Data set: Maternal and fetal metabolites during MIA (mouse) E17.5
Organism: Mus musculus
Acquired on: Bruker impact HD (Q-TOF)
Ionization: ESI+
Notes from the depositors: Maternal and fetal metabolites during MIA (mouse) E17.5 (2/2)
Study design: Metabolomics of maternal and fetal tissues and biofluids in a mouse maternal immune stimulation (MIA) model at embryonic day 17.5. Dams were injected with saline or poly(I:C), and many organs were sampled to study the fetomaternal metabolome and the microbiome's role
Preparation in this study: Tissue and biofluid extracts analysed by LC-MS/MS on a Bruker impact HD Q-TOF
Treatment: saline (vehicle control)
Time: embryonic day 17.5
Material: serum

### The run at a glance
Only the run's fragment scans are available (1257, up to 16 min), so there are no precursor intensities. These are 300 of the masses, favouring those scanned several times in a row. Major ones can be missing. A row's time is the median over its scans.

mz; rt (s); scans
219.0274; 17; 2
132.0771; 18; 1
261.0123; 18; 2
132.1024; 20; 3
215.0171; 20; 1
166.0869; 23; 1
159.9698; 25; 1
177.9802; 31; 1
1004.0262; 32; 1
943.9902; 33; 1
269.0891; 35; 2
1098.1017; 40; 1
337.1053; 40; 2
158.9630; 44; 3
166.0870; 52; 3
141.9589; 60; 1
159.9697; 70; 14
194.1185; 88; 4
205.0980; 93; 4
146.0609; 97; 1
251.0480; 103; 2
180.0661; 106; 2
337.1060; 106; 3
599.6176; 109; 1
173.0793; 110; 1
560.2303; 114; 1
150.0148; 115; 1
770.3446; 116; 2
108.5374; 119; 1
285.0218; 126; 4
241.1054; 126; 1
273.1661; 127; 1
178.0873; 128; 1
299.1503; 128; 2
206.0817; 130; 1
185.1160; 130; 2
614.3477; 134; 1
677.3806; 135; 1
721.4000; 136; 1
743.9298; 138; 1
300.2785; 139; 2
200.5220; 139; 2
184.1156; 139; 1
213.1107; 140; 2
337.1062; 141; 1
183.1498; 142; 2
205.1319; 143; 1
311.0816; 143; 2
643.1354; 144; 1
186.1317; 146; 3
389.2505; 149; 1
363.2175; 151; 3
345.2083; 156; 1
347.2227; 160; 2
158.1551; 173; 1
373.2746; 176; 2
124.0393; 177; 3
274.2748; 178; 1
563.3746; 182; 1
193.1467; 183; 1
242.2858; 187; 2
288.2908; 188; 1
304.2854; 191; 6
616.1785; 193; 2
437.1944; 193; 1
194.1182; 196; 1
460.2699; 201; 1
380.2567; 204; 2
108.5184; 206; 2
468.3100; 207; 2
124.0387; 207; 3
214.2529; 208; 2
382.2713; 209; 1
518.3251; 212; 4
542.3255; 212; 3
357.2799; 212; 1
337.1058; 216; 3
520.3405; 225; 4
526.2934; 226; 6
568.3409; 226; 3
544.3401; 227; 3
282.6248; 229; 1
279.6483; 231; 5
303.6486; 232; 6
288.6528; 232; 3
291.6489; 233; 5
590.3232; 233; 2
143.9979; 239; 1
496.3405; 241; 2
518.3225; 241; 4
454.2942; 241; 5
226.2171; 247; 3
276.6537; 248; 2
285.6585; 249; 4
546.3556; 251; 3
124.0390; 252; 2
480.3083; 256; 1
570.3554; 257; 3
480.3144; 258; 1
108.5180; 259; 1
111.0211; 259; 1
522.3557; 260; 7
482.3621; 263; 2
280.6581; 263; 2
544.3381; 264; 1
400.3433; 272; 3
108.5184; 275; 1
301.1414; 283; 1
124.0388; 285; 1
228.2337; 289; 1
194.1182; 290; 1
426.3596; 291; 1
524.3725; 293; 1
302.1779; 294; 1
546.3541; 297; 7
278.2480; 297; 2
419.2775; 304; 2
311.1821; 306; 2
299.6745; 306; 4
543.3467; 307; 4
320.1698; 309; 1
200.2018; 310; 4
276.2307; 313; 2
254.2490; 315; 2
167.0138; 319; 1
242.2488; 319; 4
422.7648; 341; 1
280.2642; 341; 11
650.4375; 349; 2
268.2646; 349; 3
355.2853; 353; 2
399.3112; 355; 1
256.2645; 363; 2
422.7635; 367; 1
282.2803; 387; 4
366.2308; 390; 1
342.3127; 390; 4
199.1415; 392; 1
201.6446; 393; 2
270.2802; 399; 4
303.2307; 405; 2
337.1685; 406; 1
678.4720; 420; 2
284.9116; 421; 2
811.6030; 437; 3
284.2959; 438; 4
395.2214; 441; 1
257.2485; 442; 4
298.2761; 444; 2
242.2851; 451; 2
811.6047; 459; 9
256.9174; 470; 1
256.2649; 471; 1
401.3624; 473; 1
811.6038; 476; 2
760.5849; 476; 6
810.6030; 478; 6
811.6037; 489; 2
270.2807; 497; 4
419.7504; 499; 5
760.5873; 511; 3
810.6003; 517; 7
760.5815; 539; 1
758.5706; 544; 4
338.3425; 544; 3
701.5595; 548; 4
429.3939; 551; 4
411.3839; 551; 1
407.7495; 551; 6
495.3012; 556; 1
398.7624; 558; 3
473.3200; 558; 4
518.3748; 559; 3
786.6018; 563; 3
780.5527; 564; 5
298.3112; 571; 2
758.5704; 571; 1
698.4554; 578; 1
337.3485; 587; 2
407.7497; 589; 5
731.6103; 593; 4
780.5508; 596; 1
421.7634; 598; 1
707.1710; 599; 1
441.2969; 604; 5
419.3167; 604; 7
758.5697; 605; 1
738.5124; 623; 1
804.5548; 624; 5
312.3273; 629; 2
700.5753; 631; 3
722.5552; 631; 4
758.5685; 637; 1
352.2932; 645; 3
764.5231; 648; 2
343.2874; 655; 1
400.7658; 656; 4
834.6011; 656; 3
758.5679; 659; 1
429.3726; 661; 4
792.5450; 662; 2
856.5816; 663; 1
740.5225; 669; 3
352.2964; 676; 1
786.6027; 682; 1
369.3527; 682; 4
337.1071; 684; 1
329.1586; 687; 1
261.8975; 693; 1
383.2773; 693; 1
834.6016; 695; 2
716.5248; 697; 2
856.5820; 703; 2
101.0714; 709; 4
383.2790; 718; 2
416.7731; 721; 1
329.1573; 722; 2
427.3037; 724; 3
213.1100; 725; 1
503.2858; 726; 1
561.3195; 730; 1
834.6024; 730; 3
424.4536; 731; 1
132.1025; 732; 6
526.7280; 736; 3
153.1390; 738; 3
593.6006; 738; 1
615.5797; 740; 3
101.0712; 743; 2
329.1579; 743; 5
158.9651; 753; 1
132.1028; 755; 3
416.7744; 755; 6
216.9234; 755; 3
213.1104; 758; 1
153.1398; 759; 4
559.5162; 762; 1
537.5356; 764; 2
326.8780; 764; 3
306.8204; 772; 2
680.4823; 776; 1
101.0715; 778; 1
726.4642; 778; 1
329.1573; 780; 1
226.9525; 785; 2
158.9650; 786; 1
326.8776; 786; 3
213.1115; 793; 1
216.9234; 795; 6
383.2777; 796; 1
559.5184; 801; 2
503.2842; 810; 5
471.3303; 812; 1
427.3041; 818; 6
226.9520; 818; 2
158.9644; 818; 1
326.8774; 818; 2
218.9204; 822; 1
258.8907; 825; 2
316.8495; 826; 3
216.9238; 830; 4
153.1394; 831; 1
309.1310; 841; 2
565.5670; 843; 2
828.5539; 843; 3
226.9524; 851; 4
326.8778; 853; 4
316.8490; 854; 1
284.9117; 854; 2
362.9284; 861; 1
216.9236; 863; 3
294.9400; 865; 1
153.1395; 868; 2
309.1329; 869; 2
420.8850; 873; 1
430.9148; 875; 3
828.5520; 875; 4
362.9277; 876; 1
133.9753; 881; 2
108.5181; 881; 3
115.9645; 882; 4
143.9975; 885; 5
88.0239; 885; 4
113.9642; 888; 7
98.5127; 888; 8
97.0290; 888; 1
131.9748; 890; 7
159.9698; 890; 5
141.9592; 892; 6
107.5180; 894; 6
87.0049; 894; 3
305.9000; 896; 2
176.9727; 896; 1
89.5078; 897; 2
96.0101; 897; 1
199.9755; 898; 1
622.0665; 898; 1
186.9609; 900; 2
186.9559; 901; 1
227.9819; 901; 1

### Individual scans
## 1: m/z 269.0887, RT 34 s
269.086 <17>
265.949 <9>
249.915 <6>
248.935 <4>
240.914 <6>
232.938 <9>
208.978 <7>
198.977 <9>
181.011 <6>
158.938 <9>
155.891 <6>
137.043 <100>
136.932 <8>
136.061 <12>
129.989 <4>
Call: Likely Inosine, O=c1nc[nH]c2c1ncn2C1OC(CO)C(O)C1O (C10H12N4O5, [M+H]+). Class: Purine nucleosides. A better scan would help confirm this.
Ranked candidates for C10H12N4O5 [M+H]+: 0.84 Inosine, O=c1nc[nH]c2c1ncn2C1OC(CO)C(O)C1O | 0.16 something else
Annotated peaks: 269.086 = C10H13N4O5+ precursor | 136.061 = C4H10NO4+ (loss of C6H3N3O)

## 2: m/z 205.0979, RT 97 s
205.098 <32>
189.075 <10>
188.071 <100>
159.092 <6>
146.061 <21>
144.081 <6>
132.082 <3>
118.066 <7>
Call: Neutral formula C11H12N2O2 ([M+H]+); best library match Tryptophan, SMILES NC(Cc1c[nH]c2ccccc12)C(=O)O. Ambiguous: O=C(O)CNCc1c[nH]c2ccccc12 fits too. Class: Organoheterocyclic compounds > Indoles and derivatives.
Annotated peaks: 205.098 = C11H13N2O2+ precursor | 188.071 = C11H10NO2+ (loss of NH3) | 159.092 = C10H11N2+ (loss of CH2O2) | 146.061 = C9H8NO+ (loss of C2H5NO) | 144.081 = C10H10N+ (loss of CH3NO2) | 132.082 = C9H10N+ (loss of C2H3NO2) | 118.066 = C8H8N+ (loss of C3H5NO2)

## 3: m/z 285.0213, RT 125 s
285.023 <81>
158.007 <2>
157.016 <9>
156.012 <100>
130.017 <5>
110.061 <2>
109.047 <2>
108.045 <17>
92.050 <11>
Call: [M+H]+ of Sulfachloropyridazine (C10H9ClN4O2S); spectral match. Nc1ccc(S(=O)(=O)Nc2ccc(Cl)nn2)cc1 Ambiguous: Sulfaclozine (Nc1ccc(S(=O)(=O)Nc2cncc(Cl)n2)cc1) fits too. Class: Benzenoids / Benzene and substituted derivatives.
Annotated peaks: 285.023 = C10H10ClN4O2S+ precursor | 156.012 = C6H6NO2S+ (loss of C4H4ClN3) | 130.017 = C4H5ClN3+ (loss of C6H5NO2S) | 110.061 = C6H8NO+ (loss of C4H2ClN3OS) | 108.045 = C6H6NO+ (loss of C4H4ClN3OS) | 92.050 = C6H6N+ (loss of C4H4ClN3O2S)

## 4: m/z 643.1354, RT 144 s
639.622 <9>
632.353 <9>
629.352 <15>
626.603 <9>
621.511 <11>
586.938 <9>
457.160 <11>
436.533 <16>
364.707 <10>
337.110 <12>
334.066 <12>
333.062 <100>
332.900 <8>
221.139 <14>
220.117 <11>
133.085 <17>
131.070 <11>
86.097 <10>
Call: Likely Sulfadimethoxine, COc1cc(NS(=O)(=O)c2ccc(N)cc2)nc(OC)n1 (C12H14N4O4S, [2M+Na]+). Class: Benzene and substituted derivatives. Another ion of the same compound would help confirm this.
Annotated peaks: 133.085 = C6H13O3+ | 131.070 = C6H11O3+ | 86.097 = C5H12N+

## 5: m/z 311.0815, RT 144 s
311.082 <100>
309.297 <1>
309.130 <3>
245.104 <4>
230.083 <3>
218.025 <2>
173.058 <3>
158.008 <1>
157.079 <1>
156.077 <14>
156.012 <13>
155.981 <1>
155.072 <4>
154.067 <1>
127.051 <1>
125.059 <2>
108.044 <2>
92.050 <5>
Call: Elutes with scan 4, and the two masses fit one molecule, C12H14N4O4S, as [2M+Na]+ there and [M+H]+ here. C12H14N4O4S, [M+H]+: Sulfadimethoxine or an isomer (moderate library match). COc1cc(NS(=O)(=O)c2ccc(N)cc2)nc(OC)n1.
Annotated peaks: 311.082 = C12H15N4O4S+ precursor | 245.104 = C12H13N4O2+ (loss of H2O2S) | 156.077 = C6H10N3O2+ (loss of C6H5NO2S) | 156.012 = C6H6NO2S+ (loss of C6H9N3O2) | 154.067 = C8H12NS+ (loss of C4H3N3O4) | 127.051 = C5H7N2O2+ (loss of C7H8N2O2S) | 108.044 = C6H6NO+ | 92.050 = C6H6N+

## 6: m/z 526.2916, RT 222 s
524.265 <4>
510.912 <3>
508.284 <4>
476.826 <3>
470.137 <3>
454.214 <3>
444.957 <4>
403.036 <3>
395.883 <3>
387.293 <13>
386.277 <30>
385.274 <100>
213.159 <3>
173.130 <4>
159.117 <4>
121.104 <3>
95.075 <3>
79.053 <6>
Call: lysophosphatidylethanolamine; LPE 22:6; C27H44NO7P; [M+H]+.
Annotated peaks: 385.274 = C25H37O3+ (loss of C2H8NO4P) | 159.117 = C12H15+ | 79.053 = C6H7+

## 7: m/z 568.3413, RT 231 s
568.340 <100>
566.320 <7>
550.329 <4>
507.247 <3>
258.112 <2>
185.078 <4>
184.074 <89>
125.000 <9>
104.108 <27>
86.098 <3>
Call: lysophosphatidylcholine; LPC 22:6; C30H50NO7P; [M+H]+. The chain is known only by its carbons and double bonds.
Annotated peaks: 568.340 = C30H51NO7P+ precursor | 550.329 = C30H49NO6P+ (loss of H2O) | 125.000 = C2H6O4P+ | 104.108 = C5H14NO+

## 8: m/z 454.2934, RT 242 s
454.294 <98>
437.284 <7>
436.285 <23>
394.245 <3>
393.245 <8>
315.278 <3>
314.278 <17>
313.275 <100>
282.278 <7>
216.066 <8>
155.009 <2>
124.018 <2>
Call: LPE 16:0, C21H44NO7P, [M+H]+; lysophosphatidylethanolamine by its class-specific fragments.
Annotated peaks: 454.294 = C21H45NO7P+ precursor | 436.285 = C21H43NO6P+ (loss of H2O) | 313.275 = C19H37O3+ (loss of C2H8NO4P) | 282.278 = C18H36NO+ (loss of C3H9O6P)

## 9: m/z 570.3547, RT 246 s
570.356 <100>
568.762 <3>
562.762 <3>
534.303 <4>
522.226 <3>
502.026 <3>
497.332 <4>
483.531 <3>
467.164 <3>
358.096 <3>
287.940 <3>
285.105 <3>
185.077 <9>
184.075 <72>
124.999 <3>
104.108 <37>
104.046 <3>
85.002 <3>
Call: Level 3: LPC 22:5 | C30H52NO7P | [M+H]+.
Annotated peaks: 570.356 = C30H53NO7P+ precursor | 124.999 = C2H6O4P+ | 104.108 = C5H14NO+

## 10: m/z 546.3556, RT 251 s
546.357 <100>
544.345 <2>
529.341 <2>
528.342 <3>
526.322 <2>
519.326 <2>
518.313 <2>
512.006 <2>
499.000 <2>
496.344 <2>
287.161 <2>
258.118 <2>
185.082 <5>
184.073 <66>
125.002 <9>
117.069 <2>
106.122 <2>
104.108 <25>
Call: Lipid: LPC 20:3 (C28H52NO7P, [M+H]+).
Annotated peaks: 546.357 = C28H53NO7P+ precursor | 528.342 = C28H51NO6P+ (loss of H2O) | 185.082 = C9H13O4+ | 184.073 = C5H15NO4P+ | 104.108 = C5H14NO+

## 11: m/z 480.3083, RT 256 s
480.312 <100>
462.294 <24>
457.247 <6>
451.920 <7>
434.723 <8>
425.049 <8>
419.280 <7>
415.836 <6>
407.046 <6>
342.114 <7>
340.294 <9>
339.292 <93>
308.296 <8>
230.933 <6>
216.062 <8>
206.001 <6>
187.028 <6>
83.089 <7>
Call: Level 3: LPE 18:1 | C23H46NO7P | [M+H]+. Double-bond position and branching are not determined.
Annotated peaks: 480.312 = C23H47NO7P+ precursor | 462.294 = C23H45NO6P+ (loss of H2O) | 339.292 = C21H39O3+ (loss of C2H8NO4P) | 308.296 = C20H38NO+ (loss of C3H9O6P) | 216.062 = C5H15NO6P+

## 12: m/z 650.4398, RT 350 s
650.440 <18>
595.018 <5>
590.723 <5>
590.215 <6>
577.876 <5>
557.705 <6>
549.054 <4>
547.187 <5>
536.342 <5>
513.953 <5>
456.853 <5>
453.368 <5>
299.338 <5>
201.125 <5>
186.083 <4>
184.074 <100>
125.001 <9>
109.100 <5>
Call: Likely the lipid PC 25:1;O (C33H64NO9P, [M+H]+).
Annotated peaks: 650.440 = C33H65NO9P+ precursor | 184.074 = C5H15NO4P+ | 125.001 = C2H6O4P+ | 109.100 = C8H13+

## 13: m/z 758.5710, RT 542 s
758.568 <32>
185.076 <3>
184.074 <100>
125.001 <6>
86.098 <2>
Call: Lipid PC 34:2 (C42H80NO8P, [M+H]+); chains and positions are not fixed.
Annotated peaks: 758.568 = C42H81NO8P+ precursor | 125.001 = C2H6O4P+

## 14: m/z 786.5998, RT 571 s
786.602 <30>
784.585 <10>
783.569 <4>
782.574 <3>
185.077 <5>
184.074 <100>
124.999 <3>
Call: Fragments are those of a phosphatidylcholine. Mass fits PC 36:2, C44H84NO8P, as [M+H]+.

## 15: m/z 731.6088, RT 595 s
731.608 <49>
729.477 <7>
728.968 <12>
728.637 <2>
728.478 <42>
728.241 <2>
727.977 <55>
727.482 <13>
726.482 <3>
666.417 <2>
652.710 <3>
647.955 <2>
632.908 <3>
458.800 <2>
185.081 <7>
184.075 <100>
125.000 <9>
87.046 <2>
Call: Lipid: SM 36:1;O2 (C41H83N2O6P, [M+H]+). Sum composition; the individual chains are not resolved.
Annotated peaks: 731.608 = C41H84N2O6P+ precursor | 184.075 = C12H10NO+

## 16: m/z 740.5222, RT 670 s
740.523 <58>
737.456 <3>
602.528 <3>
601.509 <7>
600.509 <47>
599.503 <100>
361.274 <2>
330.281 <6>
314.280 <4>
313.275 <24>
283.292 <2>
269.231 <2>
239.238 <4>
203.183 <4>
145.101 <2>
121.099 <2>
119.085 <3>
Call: Fragments are those of a phosphatidylethanolamine. Mass fits PE 36:4, C41H74NO8P, as [M+H]+. Sum composition; the individual chains are not resolved.
Annotated peaks: 740.523 = C41H75NO8P+ precursor | 599.503 = C39H67O4+ (loss of C2H8NO4P) | 330.281 = C22H36NO+ | 313.275 = C19H37O3+ | 239.238 = C16H31O+

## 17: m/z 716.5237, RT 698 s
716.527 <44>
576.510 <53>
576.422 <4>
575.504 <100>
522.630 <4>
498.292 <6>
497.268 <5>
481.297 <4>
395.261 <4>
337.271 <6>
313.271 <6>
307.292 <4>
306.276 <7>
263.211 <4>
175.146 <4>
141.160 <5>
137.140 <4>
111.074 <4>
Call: [M+H]+ of PE 34:2, C39H74NO8P (rule-based lipid annotation). Only the total of carbons and double bonds is known.
Annotated peaks: 716.527 = C39H75NO8P+ precursor | 576.510 = C33H71NO4P+ (loss of C6H4O4) | 575.504 = C37H67O4+ (loss of C2H8NO4P) | 337.271 = C21H37O3+

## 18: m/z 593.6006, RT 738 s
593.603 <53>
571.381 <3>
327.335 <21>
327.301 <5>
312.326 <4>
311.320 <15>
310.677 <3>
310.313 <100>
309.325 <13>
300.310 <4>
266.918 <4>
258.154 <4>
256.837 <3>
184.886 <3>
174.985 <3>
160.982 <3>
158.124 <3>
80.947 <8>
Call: [M+H]+ of C38H76N2O2; probably CCCCCCCCCCCCCCCCCC(=O)NCCNC(=O)CCCCCCCCCCCCCCCCC or a near isomer. Class: Fatty Acyls.
Annotated peaks: 593.603 = C38H77N2O2+ precursor | 327.335 = C20H43N2O+ | 327.301 = C19H39N2O2+ | 310.313 = C20H40NO+ | 309.325 = C20H41N2+

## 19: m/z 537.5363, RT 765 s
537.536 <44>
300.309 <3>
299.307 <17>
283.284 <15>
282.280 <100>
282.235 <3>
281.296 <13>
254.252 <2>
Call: [M+H]+ of C34H68N2O2; a weak lead is N-[2-(hexadecanoylamino)ethyl]hexadecanamide, CCCCCCCCCCCCCCCC(=O)NCCNC(=O)CCCCCCCCCCCCCCC or something close to it. Class: Fatty Acyls.
Ranked candidates for C34H68N2O2 [M+H]+: 0.40 N-[2-(hexadecanoylamino)ethyl]hexadecanamide, CCCCCCCCCCCCCCCC(=O)NCCNC(=O)CCCCCCCCCCCCCCC | 0.60 something else
Annotated peaks: 537.536 = C34H69N2O2+ precursor | 299.307 = C18H39N2O+ | 282.280 = C18H36NO+ | 281.296 = C18H37N2+

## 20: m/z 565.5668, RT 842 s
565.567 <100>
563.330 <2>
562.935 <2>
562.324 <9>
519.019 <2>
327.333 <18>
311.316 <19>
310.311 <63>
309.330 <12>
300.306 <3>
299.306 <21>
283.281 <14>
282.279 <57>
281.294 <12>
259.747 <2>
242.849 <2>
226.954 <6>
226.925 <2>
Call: [M+H]+ of C36H72N2O2; probably N-[2-(hexadecanoylamino)ethyl]octadecanamide, CCCCCCCCCCCCCCCCCC(=O)NCCNC(=O)CCCCCCCCCCCCCCC or a near isomer. Class: Fatty Acyls. A better scan would help confirm this.
Annotated peaks: 565.567 = C36H73N2O2+ precursor | 310.311 = C20H40NO+ | 299.306 = C18H39N2O+ | 282.279 = C18H36NO+ | 281.294 = C18H37N2+

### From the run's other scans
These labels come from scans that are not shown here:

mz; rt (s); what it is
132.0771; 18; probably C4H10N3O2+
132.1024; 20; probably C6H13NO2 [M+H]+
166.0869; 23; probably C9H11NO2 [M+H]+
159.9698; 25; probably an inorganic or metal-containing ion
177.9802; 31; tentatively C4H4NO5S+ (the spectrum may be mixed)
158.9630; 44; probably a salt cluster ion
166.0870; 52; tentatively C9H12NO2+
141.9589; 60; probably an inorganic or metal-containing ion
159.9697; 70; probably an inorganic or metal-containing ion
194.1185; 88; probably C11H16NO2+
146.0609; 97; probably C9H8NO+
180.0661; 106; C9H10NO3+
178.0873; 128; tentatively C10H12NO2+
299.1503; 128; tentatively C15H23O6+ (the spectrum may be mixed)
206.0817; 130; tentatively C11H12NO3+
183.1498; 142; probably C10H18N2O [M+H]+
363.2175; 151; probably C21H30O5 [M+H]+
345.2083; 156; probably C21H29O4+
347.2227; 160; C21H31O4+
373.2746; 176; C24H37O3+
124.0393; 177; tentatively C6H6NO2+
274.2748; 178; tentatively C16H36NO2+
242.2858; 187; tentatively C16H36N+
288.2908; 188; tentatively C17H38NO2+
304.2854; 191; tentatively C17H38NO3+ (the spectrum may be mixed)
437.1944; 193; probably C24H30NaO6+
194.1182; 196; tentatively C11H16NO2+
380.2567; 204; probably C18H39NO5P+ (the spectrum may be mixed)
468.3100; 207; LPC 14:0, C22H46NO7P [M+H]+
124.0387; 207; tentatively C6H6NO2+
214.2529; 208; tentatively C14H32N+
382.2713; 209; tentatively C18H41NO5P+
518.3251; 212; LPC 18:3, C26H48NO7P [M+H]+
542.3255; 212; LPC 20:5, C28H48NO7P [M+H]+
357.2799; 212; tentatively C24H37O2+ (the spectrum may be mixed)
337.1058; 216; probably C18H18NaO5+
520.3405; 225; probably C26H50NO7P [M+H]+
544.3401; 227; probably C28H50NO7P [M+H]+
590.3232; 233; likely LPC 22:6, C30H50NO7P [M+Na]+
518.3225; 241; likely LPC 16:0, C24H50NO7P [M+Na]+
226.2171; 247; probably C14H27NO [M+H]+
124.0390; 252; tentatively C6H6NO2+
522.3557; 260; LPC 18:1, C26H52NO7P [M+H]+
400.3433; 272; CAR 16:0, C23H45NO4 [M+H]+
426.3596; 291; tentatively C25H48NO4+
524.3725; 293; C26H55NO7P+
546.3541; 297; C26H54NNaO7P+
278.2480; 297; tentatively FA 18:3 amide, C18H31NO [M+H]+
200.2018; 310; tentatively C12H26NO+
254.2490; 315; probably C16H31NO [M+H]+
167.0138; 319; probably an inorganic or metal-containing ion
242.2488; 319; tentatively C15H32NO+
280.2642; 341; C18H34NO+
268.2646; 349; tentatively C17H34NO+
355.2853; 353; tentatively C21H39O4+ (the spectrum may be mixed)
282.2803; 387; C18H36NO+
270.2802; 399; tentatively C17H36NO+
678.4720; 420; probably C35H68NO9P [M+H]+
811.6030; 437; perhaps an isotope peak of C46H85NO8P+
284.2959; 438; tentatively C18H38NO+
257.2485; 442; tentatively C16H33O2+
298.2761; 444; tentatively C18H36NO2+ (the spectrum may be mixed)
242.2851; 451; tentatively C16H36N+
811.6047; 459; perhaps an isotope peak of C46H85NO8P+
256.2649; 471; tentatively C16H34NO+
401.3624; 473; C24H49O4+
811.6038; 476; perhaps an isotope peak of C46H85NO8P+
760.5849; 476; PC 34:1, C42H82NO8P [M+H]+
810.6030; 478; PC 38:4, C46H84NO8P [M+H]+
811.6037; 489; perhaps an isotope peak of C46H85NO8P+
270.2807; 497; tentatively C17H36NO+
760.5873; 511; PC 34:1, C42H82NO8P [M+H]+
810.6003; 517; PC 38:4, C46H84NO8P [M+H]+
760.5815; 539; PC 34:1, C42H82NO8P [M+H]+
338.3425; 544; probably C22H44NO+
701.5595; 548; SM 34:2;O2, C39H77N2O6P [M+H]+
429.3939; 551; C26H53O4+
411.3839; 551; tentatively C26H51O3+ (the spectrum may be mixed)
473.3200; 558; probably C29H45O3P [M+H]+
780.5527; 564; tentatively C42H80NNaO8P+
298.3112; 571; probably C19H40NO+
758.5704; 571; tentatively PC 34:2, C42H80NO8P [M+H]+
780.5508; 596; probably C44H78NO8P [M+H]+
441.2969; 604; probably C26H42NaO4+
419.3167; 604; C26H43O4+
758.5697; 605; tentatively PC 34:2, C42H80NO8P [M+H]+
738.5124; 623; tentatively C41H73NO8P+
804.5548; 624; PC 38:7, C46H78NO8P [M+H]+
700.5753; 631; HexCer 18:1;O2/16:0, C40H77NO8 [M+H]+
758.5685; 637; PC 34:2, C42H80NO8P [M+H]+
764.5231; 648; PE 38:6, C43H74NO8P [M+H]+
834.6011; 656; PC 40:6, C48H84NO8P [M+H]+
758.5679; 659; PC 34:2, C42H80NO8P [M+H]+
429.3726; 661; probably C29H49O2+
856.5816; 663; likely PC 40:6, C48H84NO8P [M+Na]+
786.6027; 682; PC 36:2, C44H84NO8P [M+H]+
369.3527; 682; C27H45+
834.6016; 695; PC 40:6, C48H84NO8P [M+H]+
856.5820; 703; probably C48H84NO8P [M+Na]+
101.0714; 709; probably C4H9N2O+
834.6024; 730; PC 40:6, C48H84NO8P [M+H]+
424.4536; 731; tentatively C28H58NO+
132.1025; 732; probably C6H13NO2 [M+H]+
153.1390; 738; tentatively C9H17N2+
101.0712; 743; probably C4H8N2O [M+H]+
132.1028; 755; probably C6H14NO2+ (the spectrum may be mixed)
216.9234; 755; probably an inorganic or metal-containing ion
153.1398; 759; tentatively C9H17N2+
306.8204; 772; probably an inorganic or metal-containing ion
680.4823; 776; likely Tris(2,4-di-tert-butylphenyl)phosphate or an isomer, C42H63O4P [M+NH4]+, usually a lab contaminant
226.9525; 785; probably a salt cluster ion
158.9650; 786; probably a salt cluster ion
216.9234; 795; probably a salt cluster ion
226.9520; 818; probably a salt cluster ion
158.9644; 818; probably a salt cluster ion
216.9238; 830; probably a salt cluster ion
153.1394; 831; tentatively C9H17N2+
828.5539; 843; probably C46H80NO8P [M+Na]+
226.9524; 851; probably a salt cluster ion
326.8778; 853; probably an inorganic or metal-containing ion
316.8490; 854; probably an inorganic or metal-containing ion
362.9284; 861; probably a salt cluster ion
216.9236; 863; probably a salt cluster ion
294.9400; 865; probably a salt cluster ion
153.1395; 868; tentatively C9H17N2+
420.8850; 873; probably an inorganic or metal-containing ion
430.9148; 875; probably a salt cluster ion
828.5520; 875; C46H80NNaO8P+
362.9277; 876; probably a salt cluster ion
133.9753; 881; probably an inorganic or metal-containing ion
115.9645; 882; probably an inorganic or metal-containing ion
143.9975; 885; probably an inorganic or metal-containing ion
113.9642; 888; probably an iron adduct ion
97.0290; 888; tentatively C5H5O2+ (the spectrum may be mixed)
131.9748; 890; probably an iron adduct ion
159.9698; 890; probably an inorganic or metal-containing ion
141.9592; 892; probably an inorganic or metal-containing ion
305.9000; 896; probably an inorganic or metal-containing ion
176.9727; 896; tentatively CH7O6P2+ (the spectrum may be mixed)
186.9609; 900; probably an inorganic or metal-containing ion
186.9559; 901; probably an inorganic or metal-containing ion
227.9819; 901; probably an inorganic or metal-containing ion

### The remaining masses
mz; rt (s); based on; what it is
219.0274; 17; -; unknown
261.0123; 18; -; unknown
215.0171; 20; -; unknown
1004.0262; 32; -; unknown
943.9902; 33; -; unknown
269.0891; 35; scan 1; likely Inosine, C10H12N4O5 [M+H]+
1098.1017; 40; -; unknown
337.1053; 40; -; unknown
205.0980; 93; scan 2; putatively Tryptophan or an isomer, C11H12N2O2 [M+H]+
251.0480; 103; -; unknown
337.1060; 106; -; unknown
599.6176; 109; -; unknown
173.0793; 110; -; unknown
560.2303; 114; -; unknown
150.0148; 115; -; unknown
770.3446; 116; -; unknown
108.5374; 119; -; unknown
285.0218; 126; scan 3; putatively Sulfachloropyridazine or an isomer, C10H9ClN4O2S [M+H]+, often an added standard
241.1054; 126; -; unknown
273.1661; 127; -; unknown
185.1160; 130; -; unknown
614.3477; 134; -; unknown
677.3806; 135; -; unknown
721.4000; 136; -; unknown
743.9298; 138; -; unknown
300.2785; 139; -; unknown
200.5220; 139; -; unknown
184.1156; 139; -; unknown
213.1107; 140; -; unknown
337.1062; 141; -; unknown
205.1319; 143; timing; probably [M+Na]+ of the molecule that gives 183.1498 (C10H18N2O)
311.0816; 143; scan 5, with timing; probably [M+H]+ of the molecule that gives 643.1354 (likely Sulfadimethoxine), often an added standard
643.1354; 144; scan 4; likely Sulfadimethoxine, C12H14N4O4S [2M+Na]+, often an added standard
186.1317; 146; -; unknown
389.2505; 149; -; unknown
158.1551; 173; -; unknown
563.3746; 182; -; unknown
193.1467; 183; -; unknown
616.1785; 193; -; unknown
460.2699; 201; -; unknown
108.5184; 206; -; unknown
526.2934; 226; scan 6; LPE 22:6, C27H44NO7P [M+H]+
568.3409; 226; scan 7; LPC 22:6, C30H50NO7P [M+H]+
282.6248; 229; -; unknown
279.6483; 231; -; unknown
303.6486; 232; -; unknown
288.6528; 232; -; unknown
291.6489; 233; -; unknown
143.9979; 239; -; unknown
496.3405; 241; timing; probably [M+H]+ of the molecule that gives 518.3225 (likely LPC 16:0)
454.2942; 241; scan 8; LPE 16:0, C21H44NO7P [M+H]+
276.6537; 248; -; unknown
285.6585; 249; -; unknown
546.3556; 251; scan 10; LPC 20:3, C28H52NO7P [M+H]+
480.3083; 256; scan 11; LPE 18:1, C23H46NO7P [M+H]+
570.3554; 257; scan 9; LPC 22:5, C30H52NO7P [M+H]+
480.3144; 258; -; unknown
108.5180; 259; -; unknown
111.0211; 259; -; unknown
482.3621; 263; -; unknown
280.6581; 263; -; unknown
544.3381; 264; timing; probably [M+Na]+ of the molecule that gives 522.3557 (LPC 18:1)
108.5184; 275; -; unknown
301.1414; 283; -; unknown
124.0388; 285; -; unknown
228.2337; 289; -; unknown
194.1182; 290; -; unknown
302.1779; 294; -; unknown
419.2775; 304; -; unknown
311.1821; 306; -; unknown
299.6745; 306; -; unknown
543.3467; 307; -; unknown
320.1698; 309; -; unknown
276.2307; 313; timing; probably [M+Na]+ of the molecule that gives 254.2490 (C16H31NO)
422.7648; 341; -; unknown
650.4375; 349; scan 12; likely PC 25:1;O, C33H64NO9P [M+H]+
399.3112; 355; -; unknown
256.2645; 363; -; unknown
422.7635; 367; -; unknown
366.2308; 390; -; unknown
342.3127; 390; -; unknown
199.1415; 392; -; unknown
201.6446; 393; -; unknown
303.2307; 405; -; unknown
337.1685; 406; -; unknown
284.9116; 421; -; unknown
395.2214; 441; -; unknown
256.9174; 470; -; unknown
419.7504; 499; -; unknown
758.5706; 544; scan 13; PC 34:2, C42H80NO8P [M+H]+
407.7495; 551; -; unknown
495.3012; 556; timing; probably [M+Na]+ of the molecule that gives 473.3200 (C29H45O3P)
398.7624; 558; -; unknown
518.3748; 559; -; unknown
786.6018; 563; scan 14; PC 36:2, C44H84NO8P [M+H]+
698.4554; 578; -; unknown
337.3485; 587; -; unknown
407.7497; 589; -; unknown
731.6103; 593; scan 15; SM 36:1;O2, C41H83N2O6P [M+H]+
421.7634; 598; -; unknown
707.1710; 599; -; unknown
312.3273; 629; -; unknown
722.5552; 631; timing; probably [M+Na]+ of the molecule that gives 700.5753 (HexCer 18:1;O2/16:0)
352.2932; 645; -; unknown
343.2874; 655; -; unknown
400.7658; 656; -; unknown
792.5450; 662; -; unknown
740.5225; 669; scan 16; PE 36:4, C41H74NO8P [M+H]+
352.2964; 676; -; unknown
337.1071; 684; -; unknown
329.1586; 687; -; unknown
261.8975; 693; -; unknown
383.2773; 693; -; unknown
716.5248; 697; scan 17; PE 34:2, C39H74NO8P [M+H]+
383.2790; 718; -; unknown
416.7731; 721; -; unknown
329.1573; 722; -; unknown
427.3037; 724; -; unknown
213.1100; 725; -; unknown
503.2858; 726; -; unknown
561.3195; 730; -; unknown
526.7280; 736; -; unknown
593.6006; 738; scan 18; likely CCCCCCCCCCCCCCCCCC(=O)NCCNC(=O)CCCCCCCCCCCCCCCCC or an isomer, C38H76N2O2 [M+H]+, usually a lab contaminant
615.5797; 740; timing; probably [M+Na]+ of the molecule that gives 593.6006 (C38H76N2O2), usually a lab contaminant
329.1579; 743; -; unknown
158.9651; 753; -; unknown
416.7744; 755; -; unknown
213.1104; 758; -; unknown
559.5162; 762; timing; probably [M+Na]+ of the molecule that gives 537.5356 (tentatively N-[2-(hexadecanoylamino)ethyl]hexadecanamide or an isomer), usually a lab contaminant
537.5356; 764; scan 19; tentatively N-[2-(hexadecanoylamino)ethyl]hexadecanamide or an isomer, C34H68N2O2 [M+H]+, usually a lab contaminant
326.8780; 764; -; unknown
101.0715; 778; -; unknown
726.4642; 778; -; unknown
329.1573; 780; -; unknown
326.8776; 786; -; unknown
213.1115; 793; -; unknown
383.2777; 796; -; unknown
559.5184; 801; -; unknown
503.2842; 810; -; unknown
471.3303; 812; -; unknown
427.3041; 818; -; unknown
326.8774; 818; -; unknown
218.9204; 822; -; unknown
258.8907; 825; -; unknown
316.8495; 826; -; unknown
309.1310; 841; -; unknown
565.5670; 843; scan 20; likely N-[2-(hexadecanoylamino)ethyl]octadecanamide or an isomer, C36H72N2O2 [M+H]+, usually a lab contaminant
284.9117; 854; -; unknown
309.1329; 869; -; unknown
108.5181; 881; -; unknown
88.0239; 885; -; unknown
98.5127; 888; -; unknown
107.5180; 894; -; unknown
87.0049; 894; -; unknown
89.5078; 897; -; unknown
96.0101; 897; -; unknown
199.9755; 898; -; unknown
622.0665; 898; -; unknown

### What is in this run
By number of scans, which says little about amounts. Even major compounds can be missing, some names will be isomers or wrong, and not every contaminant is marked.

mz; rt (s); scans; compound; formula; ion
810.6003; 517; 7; PC 38:4; C46H84NO8P; [M+H]+
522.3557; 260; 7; LPC 18:1; C26H52NO7P; [M+H]+
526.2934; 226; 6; LPE 22:6; C27H44NO7P; [M+H]+
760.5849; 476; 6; PC 34:1; C42H82NO8P; [M+H]+
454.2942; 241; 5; LPE 16:0; C21H44NO7P; [M+H]+
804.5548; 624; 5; PC 38:7; C46H78NO8P; [M+H]+
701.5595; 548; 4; SM 34:2;O2; C39H77N2O6P; [M+H]+
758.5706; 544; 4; PC 34:2; C42H80NO8P; [M+H]+
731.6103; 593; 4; SM 36:1;O2; C41H83N2O6P; [M+H]+
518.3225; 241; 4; likely LPC 16:0; C24H50NO7P; [M+Na]+
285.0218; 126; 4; putatively Sulfachloropyridazine or an isomer, often an added standard; C10H9ClN4O2S; [M+H]+
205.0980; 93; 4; putatively Tryptophan or an isomer; C11H12N2O2; [M+H]+
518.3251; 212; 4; LPC 18:3; C26H48NO7P; [M+H]+
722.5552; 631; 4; HexCer 18:1;O2/16:0; C40H77NO8; probably [M+Na]+
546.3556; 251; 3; LPC 20:3; C28H52NO7P; [M+H]+
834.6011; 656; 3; PC 40:6; C48H84NO8P; [M+H]+
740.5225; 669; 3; PE 36:4; C41H74NO8P; [M+H]+
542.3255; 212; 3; LPC 20:5; C28H48NO7P; [M+H]+
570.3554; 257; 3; LPC 22:5; C30H52NO7P; [M+H]+
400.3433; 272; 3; CAR 16:0; C23H45NO4; [M+H]+
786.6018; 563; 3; PC 36:2; C44H84NO8P; [M+H]+
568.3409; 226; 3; LPC 22:6; C30H50NO7P; [M+H]+
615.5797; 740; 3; likely CCCCCCCCCCCCCCCCCC(=O)NCCNC(=O)CCCCCCCCCCCCCCCCC or an isomer, usually a lab contaminant; C38H76N2O2; probably [M+Na]+
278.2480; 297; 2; tentatively FA 18:3 amide; C18H31NO; [M+H]+
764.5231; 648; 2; PE 38:6; C43H74NO8P; [M+H]+
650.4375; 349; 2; likely PC 25:1;O; C33H64NO9P; [M+H]+
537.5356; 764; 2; tentatively N-[2-(hexadecanoylamino)ethyl]hexadecanamide or an isomer, usually a lab contaminant; C34H68N2O2; [M+H]+
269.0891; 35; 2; likely Inosine; C10H12N4O5; [M+H]+
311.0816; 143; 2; likely Sulfadimethoxine, often an added standard; C12H14N4O4S; probably [M+H]+
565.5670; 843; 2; likely N-[2-(hexadecanoylamino)ethyl]octadecanamide or an isomer, usually a lab contaminant; C36H72N2O2; [M+H]+
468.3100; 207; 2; LPC 14:0; C22H46NO7P; [M+H]+
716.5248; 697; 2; PE 34:2; C39H74NO8P; [M+H]+
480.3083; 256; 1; LPE 18:1; C23H46NO7P; [M+H]+
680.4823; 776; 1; likely Tris(2,4-di-tert-butylphenyl)phosphate or an isomer, usually a lab contaminant; C42H63O4P; [M+NH4]+